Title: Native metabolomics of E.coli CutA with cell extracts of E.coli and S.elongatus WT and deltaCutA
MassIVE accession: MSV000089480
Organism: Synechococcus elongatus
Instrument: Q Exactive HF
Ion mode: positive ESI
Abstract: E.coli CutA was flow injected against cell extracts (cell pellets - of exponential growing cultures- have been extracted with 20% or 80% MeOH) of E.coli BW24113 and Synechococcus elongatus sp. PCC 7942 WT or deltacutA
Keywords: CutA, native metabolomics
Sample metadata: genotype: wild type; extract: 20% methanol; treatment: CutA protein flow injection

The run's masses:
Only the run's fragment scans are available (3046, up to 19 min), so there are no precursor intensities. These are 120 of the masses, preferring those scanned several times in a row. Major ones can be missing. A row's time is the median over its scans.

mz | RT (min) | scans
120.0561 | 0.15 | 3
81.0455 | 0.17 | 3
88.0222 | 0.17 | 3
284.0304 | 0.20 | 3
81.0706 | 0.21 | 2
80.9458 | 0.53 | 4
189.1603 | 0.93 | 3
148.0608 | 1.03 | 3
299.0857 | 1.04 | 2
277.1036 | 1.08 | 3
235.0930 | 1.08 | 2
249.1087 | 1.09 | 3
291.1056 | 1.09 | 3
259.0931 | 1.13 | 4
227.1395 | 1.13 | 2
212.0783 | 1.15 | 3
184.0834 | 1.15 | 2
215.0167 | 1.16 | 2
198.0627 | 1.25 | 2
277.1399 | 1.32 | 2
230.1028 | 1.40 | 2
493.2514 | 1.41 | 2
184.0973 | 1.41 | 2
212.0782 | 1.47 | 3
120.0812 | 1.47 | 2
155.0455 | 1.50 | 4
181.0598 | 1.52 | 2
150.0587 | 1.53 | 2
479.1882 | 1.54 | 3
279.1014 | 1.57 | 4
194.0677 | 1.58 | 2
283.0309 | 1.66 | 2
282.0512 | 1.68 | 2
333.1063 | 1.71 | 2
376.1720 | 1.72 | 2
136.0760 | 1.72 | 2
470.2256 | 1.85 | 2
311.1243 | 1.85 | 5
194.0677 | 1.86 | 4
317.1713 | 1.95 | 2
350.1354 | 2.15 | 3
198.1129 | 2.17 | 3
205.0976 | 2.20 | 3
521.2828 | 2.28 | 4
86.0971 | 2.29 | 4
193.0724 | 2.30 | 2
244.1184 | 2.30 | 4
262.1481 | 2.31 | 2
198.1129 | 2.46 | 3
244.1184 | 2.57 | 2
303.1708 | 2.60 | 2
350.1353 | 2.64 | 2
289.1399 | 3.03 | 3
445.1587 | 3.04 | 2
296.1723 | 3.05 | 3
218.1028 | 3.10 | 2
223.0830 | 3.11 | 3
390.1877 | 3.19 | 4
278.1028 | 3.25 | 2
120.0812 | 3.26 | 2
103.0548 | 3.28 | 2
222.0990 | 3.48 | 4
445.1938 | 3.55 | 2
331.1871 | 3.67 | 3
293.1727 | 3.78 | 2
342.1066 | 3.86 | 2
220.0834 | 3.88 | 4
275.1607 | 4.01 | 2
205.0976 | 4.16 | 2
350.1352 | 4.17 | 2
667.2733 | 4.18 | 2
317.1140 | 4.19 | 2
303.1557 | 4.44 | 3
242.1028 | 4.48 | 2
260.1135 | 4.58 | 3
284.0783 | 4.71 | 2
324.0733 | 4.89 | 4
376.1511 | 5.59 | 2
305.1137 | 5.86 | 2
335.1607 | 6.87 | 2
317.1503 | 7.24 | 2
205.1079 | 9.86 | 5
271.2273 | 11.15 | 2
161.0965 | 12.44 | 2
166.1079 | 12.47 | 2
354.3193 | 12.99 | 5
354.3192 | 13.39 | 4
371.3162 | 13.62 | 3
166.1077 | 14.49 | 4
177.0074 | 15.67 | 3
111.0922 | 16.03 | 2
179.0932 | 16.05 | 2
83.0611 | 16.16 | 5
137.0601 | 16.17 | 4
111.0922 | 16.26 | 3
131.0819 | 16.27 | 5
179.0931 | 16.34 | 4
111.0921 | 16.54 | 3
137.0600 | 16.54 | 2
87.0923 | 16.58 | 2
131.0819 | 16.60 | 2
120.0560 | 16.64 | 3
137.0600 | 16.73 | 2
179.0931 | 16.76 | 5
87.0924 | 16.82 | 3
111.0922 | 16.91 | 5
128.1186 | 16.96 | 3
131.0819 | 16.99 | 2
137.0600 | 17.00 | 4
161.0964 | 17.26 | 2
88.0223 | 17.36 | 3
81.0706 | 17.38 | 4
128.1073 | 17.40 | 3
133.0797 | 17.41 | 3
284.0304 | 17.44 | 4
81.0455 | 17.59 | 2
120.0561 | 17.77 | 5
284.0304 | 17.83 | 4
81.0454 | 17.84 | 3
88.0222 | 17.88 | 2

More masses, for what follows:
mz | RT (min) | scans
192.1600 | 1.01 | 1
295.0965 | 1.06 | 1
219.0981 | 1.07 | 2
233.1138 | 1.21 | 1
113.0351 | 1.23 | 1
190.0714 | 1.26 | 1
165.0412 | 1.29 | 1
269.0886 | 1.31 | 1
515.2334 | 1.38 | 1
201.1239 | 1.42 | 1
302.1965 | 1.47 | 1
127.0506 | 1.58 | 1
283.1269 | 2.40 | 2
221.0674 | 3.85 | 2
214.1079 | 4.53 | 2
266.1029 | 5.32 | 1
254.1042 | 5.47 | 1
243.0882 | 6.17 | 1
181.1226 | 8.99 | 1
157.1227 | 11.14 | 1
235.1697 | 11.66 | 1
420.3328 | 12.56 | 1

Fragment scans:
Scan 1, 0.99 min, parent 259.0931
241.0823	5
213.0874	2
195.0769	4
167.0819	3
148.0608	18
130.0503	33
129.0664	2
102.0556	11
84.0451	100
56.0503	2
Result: Tentatively Glu-glu, NC(CCC(=O)O)C(=O)NC(CCC(=O)O)C(=O)O or a related isomer (C10H16N2O7, [M+H-H2O]+). Class: Carboxylic acids and derivatives.
Annotated peaks:
- 84.0451 C4H6NO+ (C6H9NO5 lost)
- 102.0556 C4H8NO2+ (C6H7NO4 lost)
- 130.0503 C5H8NO3+ (C5H7NO3 lost)
- 148.0608 C5H10NO4+ (C5H5NO2 lost)
- 241.0823 C10H13N2O5+ (H2O lost)

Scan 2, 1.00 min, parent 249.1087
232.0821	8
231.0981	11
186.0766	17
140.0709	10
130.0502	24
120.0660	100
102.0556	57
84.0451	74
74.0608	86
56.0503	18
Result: Likely gamma-glutamylthreonine, CC(O)C(NC(=O)CCC(N)C(=O)O)C(=O)O (C9H16N2O6, [M+H]+). Class: Carboxylic acids and derivatives.
Possible structures for C9H16N2O6 [M+H]+ (probability):
- gamma-glutamylthreonine, CC(O)C(NC(=O)CCC(N)C(=O)O)C(=O)O: 0.77
- not listed: 0.23
Annotated peaks:
- 56.0503 C3H6N+ (C6H11NO6 lost)
- 74.0608 C3H8NO+ (C6H9NO5 lost)
- 84.0451 C4H6NO+ (C5H11NO5 lost)
- 102.0556 C4H8NO2+ (piece *CCC(N)C(=O)O)
- 120.0660 C4H10NO3+ (piece *NC(C(=O)O)C(C)O)
- 130.0502 C5H8NO3+ (piece *C(=O)CCC(N)C(=O)O)
- 140.0709 C7H10NO2+ (C2H7NO4 lost)
- 186.0766 C8H12NO4+ (CH5NO2 lost)
- 231.0981 C9H15N2O5+ (H2O lost)
- 232.0821 C9H14NO6+ (NH3 lost)

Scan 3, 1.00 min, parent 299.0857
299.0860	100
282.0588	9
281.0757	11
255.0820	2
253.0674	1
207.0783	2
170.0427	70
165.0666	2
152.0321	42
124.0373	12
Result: [M+Na]+ of C10H16N2O7; best candidate, uncertain: .gamma.-Glutamyl-L-glutamic Acid, NC(CCC(=O)NC(CCC(=O)O)C(=O)O)C(=O)O. Class: Carboxylic acids and derivatives.
Possible structures for C10H16N2O7 [M+Na]+ (probability):
- .gamma.-Glutamyl-L-glutamic Acid, NC(CCC(=O)NC(CCC(=O)O)C(=O)O)C(=O)O: 0.68
- Glu-glu, NC(CCC(=O)O)C(=O)NC(CCC(=O)O)C(=O)O: 0.23
- not listed: 0.09
Annotated peaks:
- 124.0373 C4H7NNaO2+ (C6H9NO5 lost)
- 152.0321 C5H7NNaO3+ (C5H9NO4 lost)
- 170.0427 C5H9NNaO4+ (C5H7NO3 lost)
- 281.0757 C10H14N2NaO6+ (H2O lost)
- 282.0588 C10H13NNaO7+ (NH3 lost)
- 299.0860 C10H16N2NaO7+ precursor

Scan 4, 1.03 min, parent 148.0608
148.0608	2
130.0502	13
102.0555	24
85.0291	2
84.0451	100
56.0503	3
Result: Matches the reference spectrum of glutamic acid. Formula C5H9NO4, ion [M+H]+, structure NC(CCC(=O)O)C(=O)O. (Carboxylic acids and derivatives).
Annotated peaks:
- 56.0503 C3H6N+ (C2H4O4 lost)
- 84.0451 C4H6NO+ (CH2O2 + H2O lost)
- 85.0291 C4H5O2+ (CH5NO2 lost)
- 102.0555 C4H8NO2+ (CH2O2 lost)
- 130.0502 C5H8NO3+ (H2O lost)
- 148.0608 C5H10NO4+ precursor

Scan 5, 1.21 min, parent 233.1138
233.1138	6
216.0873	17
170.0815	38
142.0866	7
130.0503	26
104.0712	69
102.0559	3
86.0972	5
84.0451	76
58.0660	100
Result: Likely gamma-Glutamyl-2-aminobutyric acid, CCC(NC(=O)CCC(N)C(=O)O)C(=O)O (C9H16N2O5, [M+H]+). Class: Carboxylic acids and derivatives.
Possible structures for C9H16N2O5 [M+H]+ (probability):
- gamma-Glutamyl-2-aminobutyric acid, CCC(NC(=O)CCC(N)C(=O)O)C(=O)O: 0.83
- not listed: 0.17
Annotated peaks:
- 58.0660 C3H8N+ (C6H9NO5 lost)
- 84.0451 C4H6NO+ (C5H11NO4 lost)
- 86.0972 C5H12N+ (C4H5NO5 lost)
- 104.0712 C4H10NO2+ (C5H7NO3 lost)
- 130.0503 C5H8NO3+ (C4H9NO2 lost)
- 142.0866 C7H12NO2+ (C2H5NO3 lost)
- 170.0815 C8H12NO3+ (CH5NO2 lost)
- 216.0873 C9H14NO5+ (NH3 lost)
- 233.1138 C9H17N2O5+ precursor

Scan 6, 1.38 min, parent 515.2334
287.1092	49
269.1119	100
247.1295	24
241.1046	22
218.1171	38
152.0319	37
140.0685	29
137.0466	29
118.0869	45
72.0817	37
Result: [2M+Na]+ of C10H18N2O5; best candidate, uncertain: gamma-glutamylvaline, CC(C)C(NC(=O)CCC(N)C(=O)O)C(=O)O. Class: Carboxylic acids and derivatives. Another ion of the same compound would help confirm this.
Annotated peaks:
- 72.0817 C4H10N+
- 118.0869 C5H12NO2+
- 137.0466 C5H5N4O+
- 140.0685 C5H11NNaO2+
- 152.0319 C5H7NNaO3+
- 218.1171 C11H14N4O+•
- 247.1295 C10H19N2O5+
- 269.1119 C10H18N2NaO5+
- 287.1092 C8H19N2O9+

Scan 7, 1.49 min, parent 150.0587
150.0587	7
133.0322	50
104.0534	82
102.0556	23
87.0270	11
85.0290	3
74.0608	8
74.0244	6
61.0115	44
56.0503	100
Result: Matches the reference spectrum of Methionine. Formula C5H11NO2S, ion [M+H]+, structure CSCCC(N)C(=O)O. Compound class: Organic acids and derivatives > Carboxylic acids and derivatives.
Annotated peaks:
- 56.0503 C3H6N+ (C2H6O2S lost)
- 61.0115 C2H5S+ (C3H7NO2 lost)
- 74.0244 C2H4NO2+ (C3H8S lost)
- 74.0608 C3H8NO+ (C2H4OS lost)
- 85.0290 C4H5O2+
- 87.0270 C4H7S+ (CH5NO2 lost)
- 102.0556 C4H8NO2+ (CH4S lost)
- 104.0534 C4H10NS+ (CH2O2 lost)
- 133.0322 C5H9O2S+ (NH3 lost)
- 150.0587 C5H12NO2S+ precursor

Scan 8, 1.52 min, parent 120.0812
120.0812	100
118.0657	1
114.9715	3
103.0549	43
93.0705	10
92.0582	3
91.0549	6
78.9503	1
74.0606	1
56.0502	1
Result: C8H11NO, seen as [M+H-H2O]+. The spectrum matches Phenylethanolamine, NCC(O)c1ccccc1 (MSI level 2). Class: Organonitrogen compounds.
Annotated peaks:
- 91.0549 C7H7+ benzyl/tropylium
- 93.0705 C7H9+ (HCN lost)
- 103.0549 C8H7+ (NH3 lost)
- 120.0812 C8H10N+ precursor

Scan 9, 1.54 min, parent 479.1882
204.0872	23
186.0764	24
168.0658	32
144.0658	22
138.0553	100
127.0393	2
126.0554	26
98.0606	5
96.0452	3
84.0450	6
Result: Likely (NAG)(NAM)-None, CC(=O)NC1C(OC2C(CO)OC(O)C(NC(C)=O)C2OC(C)C(=O)O)OC(CO)C(O)C1O or a close isomer (C19H32N2O13, [M+H-H2O]+). Class: Organooxygen compounds.
Possible structures (probability):
- (NAG)(NAM)-None, CC(=O)NC1C(OC2C(CO)OC(O)C(NC(C)=O)C2OC(C)C(=O)O)OC(CO)C(O)C1O as [M+H-H2O]+: 0.48
- (NAG)(anNAM)-None, CC(=O)NC1C(OC2C3COC(O3)C(NC(C)=O)C2OC(C)C(=O)O)OC(CO)C(O)C1O as [M+H]+: 0.07
- beta-MurNAc-(1->4)-GlcpNAc, CC(=O)NC1C(O)OC(CO)C(OC2OC(CO)C(O)C(OC(C)C(=O)O)C2NC(C)=O)C1O as [M+H-H2O]+: 0.07
- CC(=O)NC1C(OC(=O)C(C)OC2C(O)C(CO)OC(O)C2NC(C)=O)OC(CO)C(O)C1O as [M+H-H2O]+: 0.03
- not listed: 0.35
Annotated peaks:
- 84.0450 C4H6NO+
- 98.0606 C5H8NO+
- 126.0554 C6H8NO2+
- 138.0553 C7H8NO2+
- 144.0658 C6H10NO3+
- 168.0658 C8H10NO3+
- 186.0764 C8H12NO4+
- 204.0872 C8H14NO5+

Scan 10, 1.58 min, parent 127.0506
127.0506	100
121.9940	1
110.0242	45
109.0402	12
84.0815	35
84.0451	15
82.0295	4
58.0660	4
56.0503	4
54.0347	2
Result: Likely Thymine, Cc1cnc(O)nc1O (C5H6N2O2, [M+H]+). Class: Diazines.
Possible structures for C5H6N2O2 [M+H]+ (probability):
- Thymine, Cc1cnc(O)nc1O: 0.77
- 5-methyl-1,2-dihydropyridazine-3,4-dione, Cc1c[nH][nH]c(=O)c1=O: 0.12
- not listed: 0.11
Annotated peaks:
- 54.0347 C3H4N+ (C2H3NO2 lost)
- 56.0503 C3H6N+ (C2HNO2 lost)
- 82.0295 C4H4NO+ (CH3NO lost)
- 84.0451 C4H6NO+ (HNCO lost)
- 109.0402 C5H5N2O+ (H2O lost)
- 110.0242 C5H4NO2+ (NH3 lost)
- 127.0506 C5H7N2O2+ precursor

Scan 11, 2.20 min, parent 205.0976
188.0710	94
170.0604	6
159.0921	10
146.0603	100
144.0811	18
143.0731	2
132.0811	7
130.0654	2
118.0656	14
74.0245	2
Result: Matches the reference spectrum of Tryptophan. Formula C11H12N2O2, ion [M+H]+, structure NC(Cc1c[nH]c2ccccc12)C(=O)O. The isomer O=C(O)CNCc1c[nH]c2ccccc12 fits about as well. (Indoles and derivatives).
Annotated peaks:
- 74.0245 C2H4NO2+ (C9H9N lost)
- 118.0656 C8H8N+ (C3H5NO2 lost)
- 130.0654 C9H8N+ (C2H5NO2 lost)
- 132.0811 C9H10N+ (C2H3NO2 lost)
- 144.0811 C10H10N+ (CH3NO2 lost)
- 146.0603 C9H8NO+ (C2H5NO lost)
- 159.0921 C10H11N2+ (CH2O2 lost)
- 170.0604 C11H8NO+ (H2O + NH3 lost)
- 188.0710 C11H10NO2+ (NH3 lost)

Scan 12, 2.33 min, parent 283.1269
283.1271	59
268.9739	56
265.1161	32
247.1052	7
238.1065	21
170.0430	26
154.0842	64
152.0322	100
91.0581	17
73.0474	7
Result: Tentatively gamma-Glutamylleucine, CC(C)CC(NC(=O)CCC(N)C(=O)O)C(=O)O or a related isomer (C11H20N2O5, [M+Na]+). Class: Carboxylic acids and derivatives.
Possible structures for C11H20N2O5 [M+Na]+ (probability):
- gamma-Glutamylleucine, CC(C)CC(NC(=O)CCC(N)C(=O)O)C(=O)O: 0.14
- gamma-Glu-Ile, CCC(C)C(NC(=O)CCC(N)C(=O)O)C(=O)O: 0.05
- not listed: 0.81
Annotated peaks:
- 152.0322 C5H7NNaO3+ (C6H13NO2 lost)
- 154.0842 C6H13NNaO2+ (C5H7NO3 lost)
- 170.0430 C5H9NNaO4+ (C6H11NO lost)
- 238.1065 C10H17NNaO4+ (CH3NO lost)
- 265.1161 C11H18N2NaO4+ (H2O lost)
- 283.1271 C11H20N2NaO5+ precursor

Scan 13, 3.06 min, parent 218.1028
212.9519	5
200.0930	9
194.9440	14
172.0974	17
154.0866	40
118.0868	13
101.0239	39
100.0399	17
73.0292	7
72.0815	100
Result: Likely 2-(3-carboxypropanoylamino)-3-methylbutanoic acid, CC(C)C(NC(=O)CCC(=O)O)C(=O)O (C9H15NO5, [M+H]+). Class: Carboxylic acids and derivatives.
Possible structures for C9H15NO5 [M+H]+ (probability):
- 2-(3-carboxypropanoylamino)-3-methylbutanoic acid, CC(C)C(NC(=O)CCC(=O)O)C(=O)O: 0.72
- not listed: 0.28
Annotated peaks:
- 72.0815 C4H10N+ valine immonium
- 73.0292 C3H5O2+ (C6H11NO3 lost)
- 100.0399 C4H6NO2+ (C5H10O3 lost)
- 101.0239 C4H5O3+ (piece *C(=O)CCC(=O)O)
- 118.0868 C5H12NO2+ (piece *NC(C(=O)O)C(C)C)
- 154.0866 C8H12NO2+ (CH2O2 + H2O lost)
- 172.0974 C8H14NO3+ (CH2O2 lost)
- 200.0930 C9H14NO4+ (H2O lost)

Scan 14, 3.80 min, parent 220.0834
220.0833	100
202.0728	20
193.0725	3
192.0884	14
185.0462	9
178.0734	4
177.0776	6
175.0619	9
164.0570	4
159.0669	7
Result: [M+H]+ of C9H9N5O2; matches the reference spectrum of CCC(=O)c1cnc2[nH]c(N)nc(=O)c2n1.
Annotated peaks:
- 159.0669 C8H7N4+ (CH3NO2 lost)
- 164.0570 C6H6N5O+ (piece *c1cnc2[nH]c(N)nc(=O)c2n1)
- 175.0619 C8H7N4O+ (CH3NO lost)
- 177.0776 C8H9N4O+ (HNCO lost)
- 178.0734 C7H8N5O+ (C2H2O lost)
- 185.0462 C9H5N4O+ (H2O + NH3 lost)
- 192.0884 C8H10N5O+ (CO lost)
- 193.0725 C8H9N4O2+ (HCN lost)
- 202.0728 C9H8N5O+ (H2O lost)
- 220.0833 C9H10N5O2+ precursor

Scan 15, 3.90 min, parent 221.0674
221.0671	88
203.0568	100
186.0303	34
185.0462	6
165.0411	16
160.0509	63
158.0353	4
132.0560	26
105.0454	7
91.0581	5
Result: Level 2: 6-propionylpteridine-2,4(1H,3H)-dione | C9H8N4O3 | [M+H]+ | CCC(=O)c1cnc2[nH]c(=O)[nH]c(=O)c2n1. Class: Organoheterocyclic compounds > Pteridines and derivatives.
Annotated peaks:
- 105.0454 C6H5N2+ (C3H4N2O3 lost)
- 132.0560 C7H6N3+ (C2H3NO3 lost)
- 160.0509 C8H6N3O+ (CH3NO2 lost)
- 165.0411 C6H5N4O2+ (piece *c1cnc2[nH]c(=O)[nH]c(=O)c2n1)
- 185.0462 C9H5N4O+ (2 H2O lost)
- 203.0568 C9H7N4O2+ (H2O lost)
- 221.0671 C9H9N4O3+ precursor

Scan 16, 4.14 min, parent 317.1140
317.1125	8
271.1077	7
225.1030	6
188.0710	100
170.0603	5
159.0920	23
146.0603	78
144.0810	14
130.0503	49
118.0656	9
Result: [M+H-H2O]+ of C16H18N2O6; best candidate, uncertain: O=C(O)CCC(NC(Cc1c[nH]c2ccccc12)C(=O)O)C(=O)O. Class: Carboxylic acids and derivatives.
Possible structures for C16H18N2O6 [M+H-H2O]+ (probability):
- O=C(O)CCC(NC(Cc1c[nH]c2ccccc12)C(=O)O)C(=O)O: 0.54
- O=C(CCC(O)C(=O)O)NC(Cc1c[nH]c2ccccc12)C(=O)O: 0.09
- not listed: 0.37
Annotated peaks:
- 118.0656 C8H8N+ (C8H9NO5 lost)
- 130.0503 C5H8NO3+ (C11H9NO2 lost)
- 144.0810 C10H10N+ (C6H7NO5 lost)
- 146.0603 C9H8NO+ (C7H9NO4 lost)
- 159.0920 C10H11N2+ (C6H6O5 lost)
- 170.0603 C11H8NO+ (C5H9NO4 lost)
- 188.0710 C11H10NO2+ (C5H7NO3 lost)
- 225.1030 C14H13N2O+ (C2H4O4 lost)
- 317.1125 C16H17N2O5+ precursor

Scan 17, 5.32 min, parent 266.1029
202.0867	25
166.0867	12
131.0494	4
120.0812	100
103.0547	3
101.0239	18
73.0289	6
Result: Likely N-succinyl-phenylalanine, O=C(O)CCC(=O)NC(Cc1ccccc1)C(=O)O (C13H15NO5, [M+H]+). Class: Carboxylic acids and derivatives.
Possible structures for C13H15NO5 [M+H]+ (probability):
- N-succinyl-phenylalanine, O=C(O)CCC(=O)NC(Cc1ccccc1)C(=O)O: 0.73
- not listed: 0.27
Annotated peaks:
- 73.0289 C3H5O2+ (C10H11NO3 lost)
- 101.0239 C4H5O3+ (piece *C(=O)CCC(=O)O)
- 120.0812 C8H10N+ phenylalanine immonium
- 131.0494 C9H7O+ (C4H9NO4 lost)
- 166.0867 C9H12NO2+ (piece *NC(Cc1ccccc1)C(=O)O)
- 202.0867 C12H12NO2+ (CH2O2 + H2O lost)

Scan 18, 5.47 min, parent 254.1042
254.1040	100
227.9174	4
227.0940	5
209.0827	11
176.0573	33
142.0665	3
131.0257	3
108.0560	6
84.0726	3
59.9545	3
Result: [M+H]+ of C13H11N5O; best candidate, uncertain: 2-amino-6-benzyl-3H-pteridin-4-one, Nc1nc2ncc(Cc3ccccc3)nc2c(=O)[nH]1.
Possible structures for C13H11N5O [M+H]+ (probability):
- 2-amino-6-benzyl-3H-pteridin-4-one, Nc1nc2ncc(Cc3ccccc3)nc2c(=O)[nH]1: 0.61
- 2-amino-7-benzyl-3H-pteridin-4-one, Nc1nc2nc(Cc3ccccc3)cnc2c(=O)[nH]1: 0.04
- O=C1NC(c2ccccc2)C2Cn3ncnc3N=C12: 0.04
- not listed: 0.31
Annotated peaks:
- 108.0560 C5H6N3+ (C8H6N2O lost)
- 142.0665 C10H8N+ (C3H4N4O lost)
- 176.0573 C7H6N5O+ (C6H6 lost)
- 209.0827 C12H9N4+ (CH3NO lost)
- 227.0940 C12H11N4O+ (HCN lost)
- 254.1040 C13H12N5O+ precursor

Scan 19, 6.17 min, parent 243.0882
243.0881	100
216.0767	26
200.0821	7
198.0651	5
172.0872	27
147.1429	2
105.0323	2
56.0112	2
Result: Best structure, with high confidence: lumichrome, Cc1cc2nc3[nH]c(=O)[nH]c(=O)c3nc2cc1C (C12H10N4O2, [M+H]+). Class: Pteridines and derivatives.
Possible structures for C12H10N4O2 [M+H]+ (probability):
- lumichrome, Cc1cc2nc3[nH]c(=O)[nH]c(=O)c3nc2cc1C: 0.94
- not listed: 0.06
Annotated peaks:
- 172.0872 C10H10N3+ (C2HNO2 lost)
- 200.0821 C11H10N3O+ (HNCO lost)
- 216.0767 C11H10N3O2+ (HCN lost)
- 243.0881 C12H11N4O2+ precursor

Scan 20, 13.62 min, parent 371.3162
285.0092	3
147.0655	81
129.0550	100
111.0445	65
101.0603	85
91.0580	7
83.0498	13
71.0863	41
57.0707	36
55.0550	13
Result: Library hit: Di(2-ethylhexyl) adipate; C22H42O4; [M+H]+; CCCCC(CC)COC(=O)CCCCC(=O)OCC(CC)CCCC. Class: Lipids and lipid-like molecules / Fatty Acyls.
Annotated peaks:
- 55.0550 C4H7+
- 57.0707 C4H9+ (piece *CCCC)
- 71.0863 C5H11+
- 83.0498 C5H7O+
- 101.0603 C5H9O2+
- 111.0445 C6H7O2+
- 129.0550 C6H9O3+
- 147.0655 C6H11O4+

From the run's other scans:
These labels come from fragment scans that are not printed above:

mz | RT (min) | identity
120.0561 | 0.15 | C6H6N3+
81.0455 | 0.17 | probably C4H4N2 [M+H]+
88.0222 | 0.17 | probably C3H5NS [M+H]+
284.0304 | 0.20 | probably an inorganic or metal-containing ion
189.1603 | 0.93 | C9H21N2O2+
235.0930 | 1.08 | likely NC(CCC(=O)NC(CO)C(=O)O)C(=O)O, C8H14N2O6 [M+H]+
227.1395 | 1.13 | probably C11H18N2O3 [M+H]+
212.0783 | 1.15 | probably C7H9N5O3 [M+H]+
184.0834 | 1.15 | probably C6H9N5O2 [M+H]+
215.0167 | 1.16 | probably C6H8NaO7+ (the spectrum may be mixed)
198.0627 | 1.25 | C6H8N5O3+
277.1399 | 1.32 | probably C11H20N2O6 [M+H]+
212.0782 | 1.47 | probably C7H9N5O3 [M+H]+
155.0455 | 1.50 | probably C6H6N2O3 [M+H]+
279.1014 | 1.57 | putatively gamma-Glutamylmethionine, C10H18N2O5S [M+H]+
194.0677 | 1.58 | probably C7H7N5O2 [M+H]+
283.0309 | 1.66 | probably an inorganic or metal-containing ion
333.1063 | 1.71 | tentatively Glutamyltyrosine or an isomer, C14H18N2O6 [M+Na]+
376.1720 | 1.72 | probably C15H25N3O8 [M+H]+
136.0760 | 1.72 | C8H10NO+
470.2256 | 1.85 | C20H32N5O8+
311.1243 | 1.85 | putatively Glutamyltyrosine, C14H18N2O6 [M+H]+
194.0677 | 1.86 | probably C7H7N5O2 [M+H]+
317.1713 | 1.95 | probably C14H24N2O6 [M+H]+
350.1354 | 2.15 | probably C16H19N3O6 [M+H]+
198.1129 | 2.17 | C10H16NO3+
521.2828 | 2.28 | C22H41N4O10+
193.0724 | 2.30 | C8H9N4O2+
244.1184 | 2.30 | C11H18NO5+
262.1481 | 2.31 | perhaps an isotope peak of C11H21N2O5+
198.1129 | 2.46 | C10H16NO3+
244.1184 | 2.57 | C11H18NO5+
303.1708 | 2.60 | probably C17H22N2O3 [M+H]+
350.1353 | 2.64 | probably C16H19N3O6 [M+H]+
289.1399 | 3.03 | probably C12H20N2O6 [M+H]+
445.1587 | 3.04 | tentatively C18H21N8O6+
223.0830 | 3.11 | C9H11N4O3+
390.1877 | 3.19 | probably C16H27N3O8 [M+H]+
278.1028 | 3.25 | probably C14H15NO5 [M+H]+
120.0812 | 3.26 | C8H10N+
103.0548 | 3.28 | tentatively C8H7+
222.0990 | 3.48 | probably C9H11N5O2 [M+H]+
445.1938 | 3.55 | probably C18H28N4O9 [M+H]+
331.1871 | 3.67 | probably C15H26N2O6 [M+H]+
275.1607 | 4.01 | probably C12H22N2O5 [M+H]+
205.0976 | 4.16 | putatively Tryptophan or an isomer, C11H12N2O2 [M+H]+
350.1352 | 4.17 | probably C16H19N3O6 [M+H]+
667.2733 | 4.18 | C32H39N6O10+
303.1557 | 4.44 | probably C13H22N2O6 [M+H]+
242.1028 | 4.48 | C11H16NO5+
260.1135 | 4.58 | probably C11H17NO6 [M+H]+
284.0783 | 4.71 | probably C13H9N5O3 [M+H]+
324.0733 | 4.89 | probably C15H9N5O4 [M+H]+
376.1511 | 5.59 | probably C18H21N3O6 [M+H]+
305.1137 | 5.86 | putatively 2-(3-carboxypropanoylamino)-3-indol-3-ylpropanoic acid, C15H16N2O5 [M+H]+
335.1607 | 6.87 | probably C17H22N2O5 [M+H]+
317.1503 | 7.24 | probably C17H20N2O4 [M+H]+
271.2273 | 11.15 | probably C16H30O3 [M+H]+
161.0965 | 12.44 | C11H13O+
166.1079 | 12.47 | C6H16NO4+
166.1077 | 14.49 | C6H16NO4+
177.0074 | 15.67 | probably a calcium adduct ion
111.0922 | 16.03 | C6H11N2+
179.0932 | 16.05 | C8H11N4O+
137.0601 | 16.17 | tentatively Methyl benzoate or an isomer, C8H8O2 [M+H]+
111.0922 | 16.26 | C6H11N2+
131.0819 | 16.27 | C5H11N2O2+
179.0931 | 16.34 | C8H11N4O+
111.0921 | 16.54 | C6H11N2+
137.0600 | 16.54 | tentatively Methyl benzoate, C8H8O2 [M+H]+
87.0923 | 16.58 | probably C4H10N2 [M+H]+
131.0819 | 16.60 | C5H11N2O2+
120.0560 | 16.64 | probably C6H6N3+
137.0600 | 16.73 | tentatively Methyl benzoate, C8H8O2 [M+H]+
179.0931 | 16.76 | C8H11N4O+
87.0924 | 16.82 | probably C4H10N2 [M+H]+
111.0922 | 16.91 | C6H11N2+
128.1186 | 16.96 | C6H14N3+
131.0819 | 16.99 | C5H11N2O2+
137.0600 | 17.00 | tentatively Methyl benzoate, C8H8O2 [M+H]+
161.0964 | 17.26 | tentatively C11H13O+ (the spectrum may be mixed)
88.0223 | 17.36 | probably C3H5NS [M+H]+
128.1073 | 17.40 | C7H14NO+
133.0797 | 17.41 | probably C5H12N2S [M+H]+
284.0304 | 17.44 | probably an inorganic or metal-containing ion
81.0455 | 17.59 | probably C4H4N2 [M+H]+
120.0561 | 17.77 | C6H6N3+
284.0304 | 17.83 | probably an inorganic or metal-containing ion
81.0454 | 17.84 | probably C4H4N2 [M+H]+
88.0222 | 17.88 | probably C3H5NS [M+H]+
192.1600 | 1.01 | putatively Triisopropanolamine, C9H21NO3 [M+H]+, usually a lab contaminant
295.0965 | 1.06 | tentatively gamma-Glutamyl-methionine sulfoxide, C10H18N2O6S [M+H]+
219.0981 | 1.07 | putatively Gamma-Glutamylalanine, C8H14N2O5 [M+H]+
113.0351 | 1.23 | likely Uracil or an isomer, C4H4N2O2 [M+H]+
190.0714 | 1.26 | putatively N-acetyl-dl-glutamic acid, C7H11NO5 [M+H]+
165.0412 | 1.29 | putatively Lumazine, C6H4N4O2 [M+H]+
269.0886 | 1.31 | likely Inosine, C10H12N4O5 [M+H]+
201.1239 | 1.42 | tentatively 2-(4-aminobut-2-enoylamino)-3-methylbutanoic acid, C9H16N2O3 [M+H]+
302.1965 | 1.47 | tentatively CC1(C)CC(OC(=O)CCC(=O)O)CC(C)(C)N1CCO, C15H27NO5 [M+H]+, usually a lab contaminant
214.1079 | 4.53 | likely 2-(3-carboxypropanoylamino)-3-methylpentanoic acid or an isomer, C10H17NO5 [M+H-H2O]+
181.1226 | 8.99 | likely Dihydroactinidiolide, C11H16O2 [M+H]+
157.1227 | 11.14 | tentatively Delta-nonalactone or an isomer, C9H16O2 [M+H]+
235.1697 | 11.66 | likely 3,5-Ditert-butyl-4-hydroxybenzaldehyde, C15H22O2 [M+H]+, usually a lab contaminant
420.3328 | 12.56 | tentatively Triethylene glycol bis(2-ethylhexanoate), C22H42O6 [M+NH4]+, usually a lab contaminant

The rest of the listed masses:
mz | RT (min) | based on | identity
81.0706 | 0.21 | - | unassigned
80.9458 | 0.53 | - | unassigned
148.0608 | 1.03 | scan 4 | putatively glutamic acid, C5H9NO4 [M+H]+
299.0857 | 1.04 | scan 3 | tentatively .gamma.-Glutamyl-L-glutamic Acid, C10H16N2O7 [M+Na]+
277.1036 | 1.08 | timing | probably [M+H]+ of the molecule that gives 299.0857 (tentatively .gamma.-Glutamyl-L-glutamic Acid)
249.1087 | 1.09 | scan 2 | likely gamma-glutamylthreonine, C9H16N2O6 [M+H]+
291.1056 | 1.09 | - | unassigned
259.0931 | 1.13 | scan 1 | tentatively Glu-glu or an isomer, C10H16N2O7 [M+H-H2O]+
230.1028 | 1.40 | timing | probably [M+H-NH3]+ of the molecule that gives 515.2334 (tentatively gamma-glutamylvaline)
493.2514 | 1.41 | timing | probably [2M+H]+ of the molecule that gives 515.2334 (tentatively gamma-glutamylvaline)
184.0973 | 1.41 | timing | probably [M+H-NH3]+ of the molecule that gives 201.1239 (C9H16N2O3)
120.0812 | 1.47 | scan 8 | putatively Phenylethanolamine, C8H11NO [M+H-H2O]+
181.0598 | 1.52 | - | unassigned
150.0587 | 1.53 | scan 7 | putatively Methionine, C5H11NO2S [M+H]+
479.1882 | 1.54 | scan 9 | likely (NAG)(NAM)-None or an isomer, C19H32N2O13 [M+H-H2O]+
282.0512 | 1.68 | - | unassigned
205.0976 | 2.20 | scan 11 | putatively Tryptophan or an isomer, C11H12N2O2 [M+H]+
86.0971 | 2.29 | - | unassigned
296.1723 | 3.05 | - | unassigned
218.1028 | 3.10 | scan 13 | likely 2-(3-carboxypropanoylamino)-3-methylbutanoic acid, C9H15NO5 [M+H]+
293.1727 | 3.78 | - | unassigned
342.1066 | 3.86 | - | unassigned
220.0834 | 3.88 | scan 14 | putatively CCC(=O)c1cnc2[nH]c(N)nc(=O)c2n1, C9H9N5O2 [M+H]+
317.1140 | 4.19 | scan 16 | tentatively O=C(O)CCC(NC(Cc1c[nH]c2ccccc12)C(=O)O)C(=O)O, C16H18N2O6 [M+H-H2O]+
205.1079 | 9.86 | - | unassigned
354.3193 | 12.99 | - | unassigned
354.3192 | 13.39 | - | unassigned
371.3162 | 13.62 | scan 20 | putatively Di(2-ethylhexyl) adipate, C22H42O4 [M+H]+, usually a lab contaminant
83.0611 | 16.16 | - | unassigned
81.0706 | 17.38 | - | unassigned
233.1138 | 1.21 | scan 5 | likely gamma-Glutamyl-2-aminobutyric acid, C9H16N2O5 [M+H]+
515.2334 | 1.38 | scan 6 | tentatively gamma-glutamylvaline, C10H18N2O5 [2M+Na]+
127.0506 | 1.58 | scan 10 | likely Thymine, C5H6N2O2 [M+H]+
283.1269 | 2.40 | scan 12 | tentatively gamma-Glutamylleucine or an isomer, C11H20N2O5 [M+Na]+
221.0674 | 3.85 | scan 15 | putatively 6-propionylpteridine-2,4(1H,3H)-dione, C9H8N4O3 [M+H]+
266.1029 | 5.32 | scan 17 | likely N-succinyl-phenylalanine, C13H15NO5 [M+H]+
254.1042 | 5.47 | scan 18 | tentatively 2-amino-6-benzyl-3H-pteridin-4-one, C13H11N5O [M+H]+
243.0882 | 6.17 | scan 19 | lumichrome, C12H10N4O2 [M+H]+

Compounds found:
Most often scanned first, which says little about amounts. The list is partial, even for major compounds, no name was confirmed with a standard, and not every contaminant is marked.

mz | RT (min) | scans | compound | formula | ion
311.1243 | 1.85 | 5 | putatively Glutamyltyrosine | C14H18N2O6 | [M+H]+
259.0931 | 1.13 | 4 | tentatively Glu-glu or an isomer | C10H16N2O7 | [M+H-H2O]+
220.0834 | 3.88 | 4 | putatively CCC(=O)c1cnc2[nH]c(N)nc(=O)c2n1 | C9H9N5O2 | [M+H]+
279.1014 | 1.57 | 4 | putatively gamma-Glutamylmethionine | C10H18N2O5S | [M+H]+
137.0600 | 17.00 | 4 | tentatively Methyl benzoate | C8H8O2 | [M+H]+
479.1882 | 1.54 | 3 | likely (NAG)(NAM)-None or an isomer | C19H32N2O13 | [M+H-H2O]+
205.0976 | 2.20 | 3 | putatively Tryptophan or an isomer | C11H12N2O2 | [M+H]+
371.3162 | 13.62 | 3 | putatively Di(2-ethylhexyl) adipate, usually a lab contaminant | C22H42O4 | [M+H]+
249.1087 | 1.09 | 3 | likely gamma-glutamylthreonine | C9H16N2O6 | [M+H]+
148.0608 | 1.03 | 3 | putatively glutamic acid | C5H9NO4 | [M+H]+
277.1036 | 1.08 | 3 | tentatively .gamma.-Glutamyl-L-glutamic Acid | C10H16N2O7 | probably [M+H]+
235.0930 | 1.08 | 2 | likely NC(CCC(=O)NC(CO)C(=O)O)C(=O)O | C8H14N2O6 | [M+H]+
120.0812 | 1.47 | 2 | putatively Phenylethanolamine | C8H11NO | [M+H-H2O]+
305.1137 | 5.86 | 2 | putatively 2-(3-carboxypropanoylamino)-3-indol-3-ylpropanoic acid | C15H16N2O5 | [M+H]+
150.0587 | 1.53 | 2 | putatively Methionine | C5H11NO2S | [M+H]+
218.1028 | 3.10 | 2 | likely 2-(3-carboxypropanoylamino)-3-methylbutanoic acid | C9H15NO5 | [M+H]+
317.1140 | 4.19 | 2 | tentatively O=C(O)CCC(NC(Cc1c[nH]c2ccccc12)C(=O)O)C(=O)O | C16H18N2O6 | [M+H-H2O]+
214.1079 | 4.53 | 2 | likely 2-(3-carboxypropanoylamino)-3-methylpentanoic acid or an isomer | C10H17NO5 | [M+H-H2O]+
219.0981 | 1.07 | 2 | putatively Gamma-Glutamylalanine | C8H14N2O5 | [M+H]+
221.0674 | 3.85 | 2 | putatively 6-propionylpteridine-2,4(1H,3H)-dione | C9H8N4O3 | [M+H]+
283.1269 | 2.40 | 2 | tentatively gamma-Glutamylleucine or an isomer | C11H20N2O5 | [M+Na]+
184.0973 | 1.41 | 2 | tentatively 2-(4-aminobut-2-enoylamino)-3-methylbutanoic acid | C9H16N2O3 | probably [M+H-NH3]+
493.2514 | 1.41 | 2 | tentatively gamma-glutamylvaline | C10H18N2O5 | probably [2M+H]+
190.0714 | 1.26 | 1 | putatively N-acetyl-dl-glutamic acid | C7H11NO5 | [M+H]+
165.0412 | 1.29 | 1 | putatively Lumazine | C6H4N4O2 | [M+H]+
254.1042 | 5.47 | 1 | tentatively 2-amino-6-benzyl-3H-pteridin-4-one | C13H11N5O | [M+H]+
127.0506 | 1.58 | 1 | likely Thymine | C5H6N2O2 | [M+H]+
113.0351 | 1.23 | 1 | likely Uracil or an isomer | C4H4N2O2 | [M+H]+
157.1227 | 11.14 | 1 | tentatively Delta-nonalactone or an isomer | C9H16O2 | [M+H]+
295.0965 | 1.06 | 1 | tentatively gamma-Glutamyl-methionine sulfoxide | C10H18N2O6S | [M+H]+
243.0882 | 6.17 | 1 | lumichrome | C12H10N4O2 | [M+H]+
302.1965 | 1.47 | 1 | tentatively CC1(C)CC(OC(=O)CCC(=O)O)CC(C)(C)N1CCO, usually a lab contaminant | C15H27NO5 | [M+H]+
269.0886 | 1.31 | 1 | likely Inosine | C10H12N4O5 | [M+H]+
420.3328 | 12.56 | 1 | tentatively Triethylene glycol bis(2-ethylhexanoate), usually a lab contaminant | C22H42O6 | [M+NH4]+
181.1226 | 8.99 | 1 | likely Dihydroactinidiolide | C11H16O2 | [M+H]+
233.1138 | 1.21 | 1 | likely gamma-Glutamyl-2-aminobutyric acid | C9H16N2O5 | [M+H]+
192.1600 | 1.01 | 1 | putatively Triisopropanolamine, usually a lab contaminant | C9H21NO3 | [M+H]+
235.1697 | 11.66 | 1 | likely 3,5-Ditert-butyl-4-hydroxybenzaldehyde, usually a lab contaminant | C15H22O2 | [M+H]+
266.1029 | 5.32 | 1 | likely N-succinyl-phenylalanine | C13H15NO5 | [M+H]+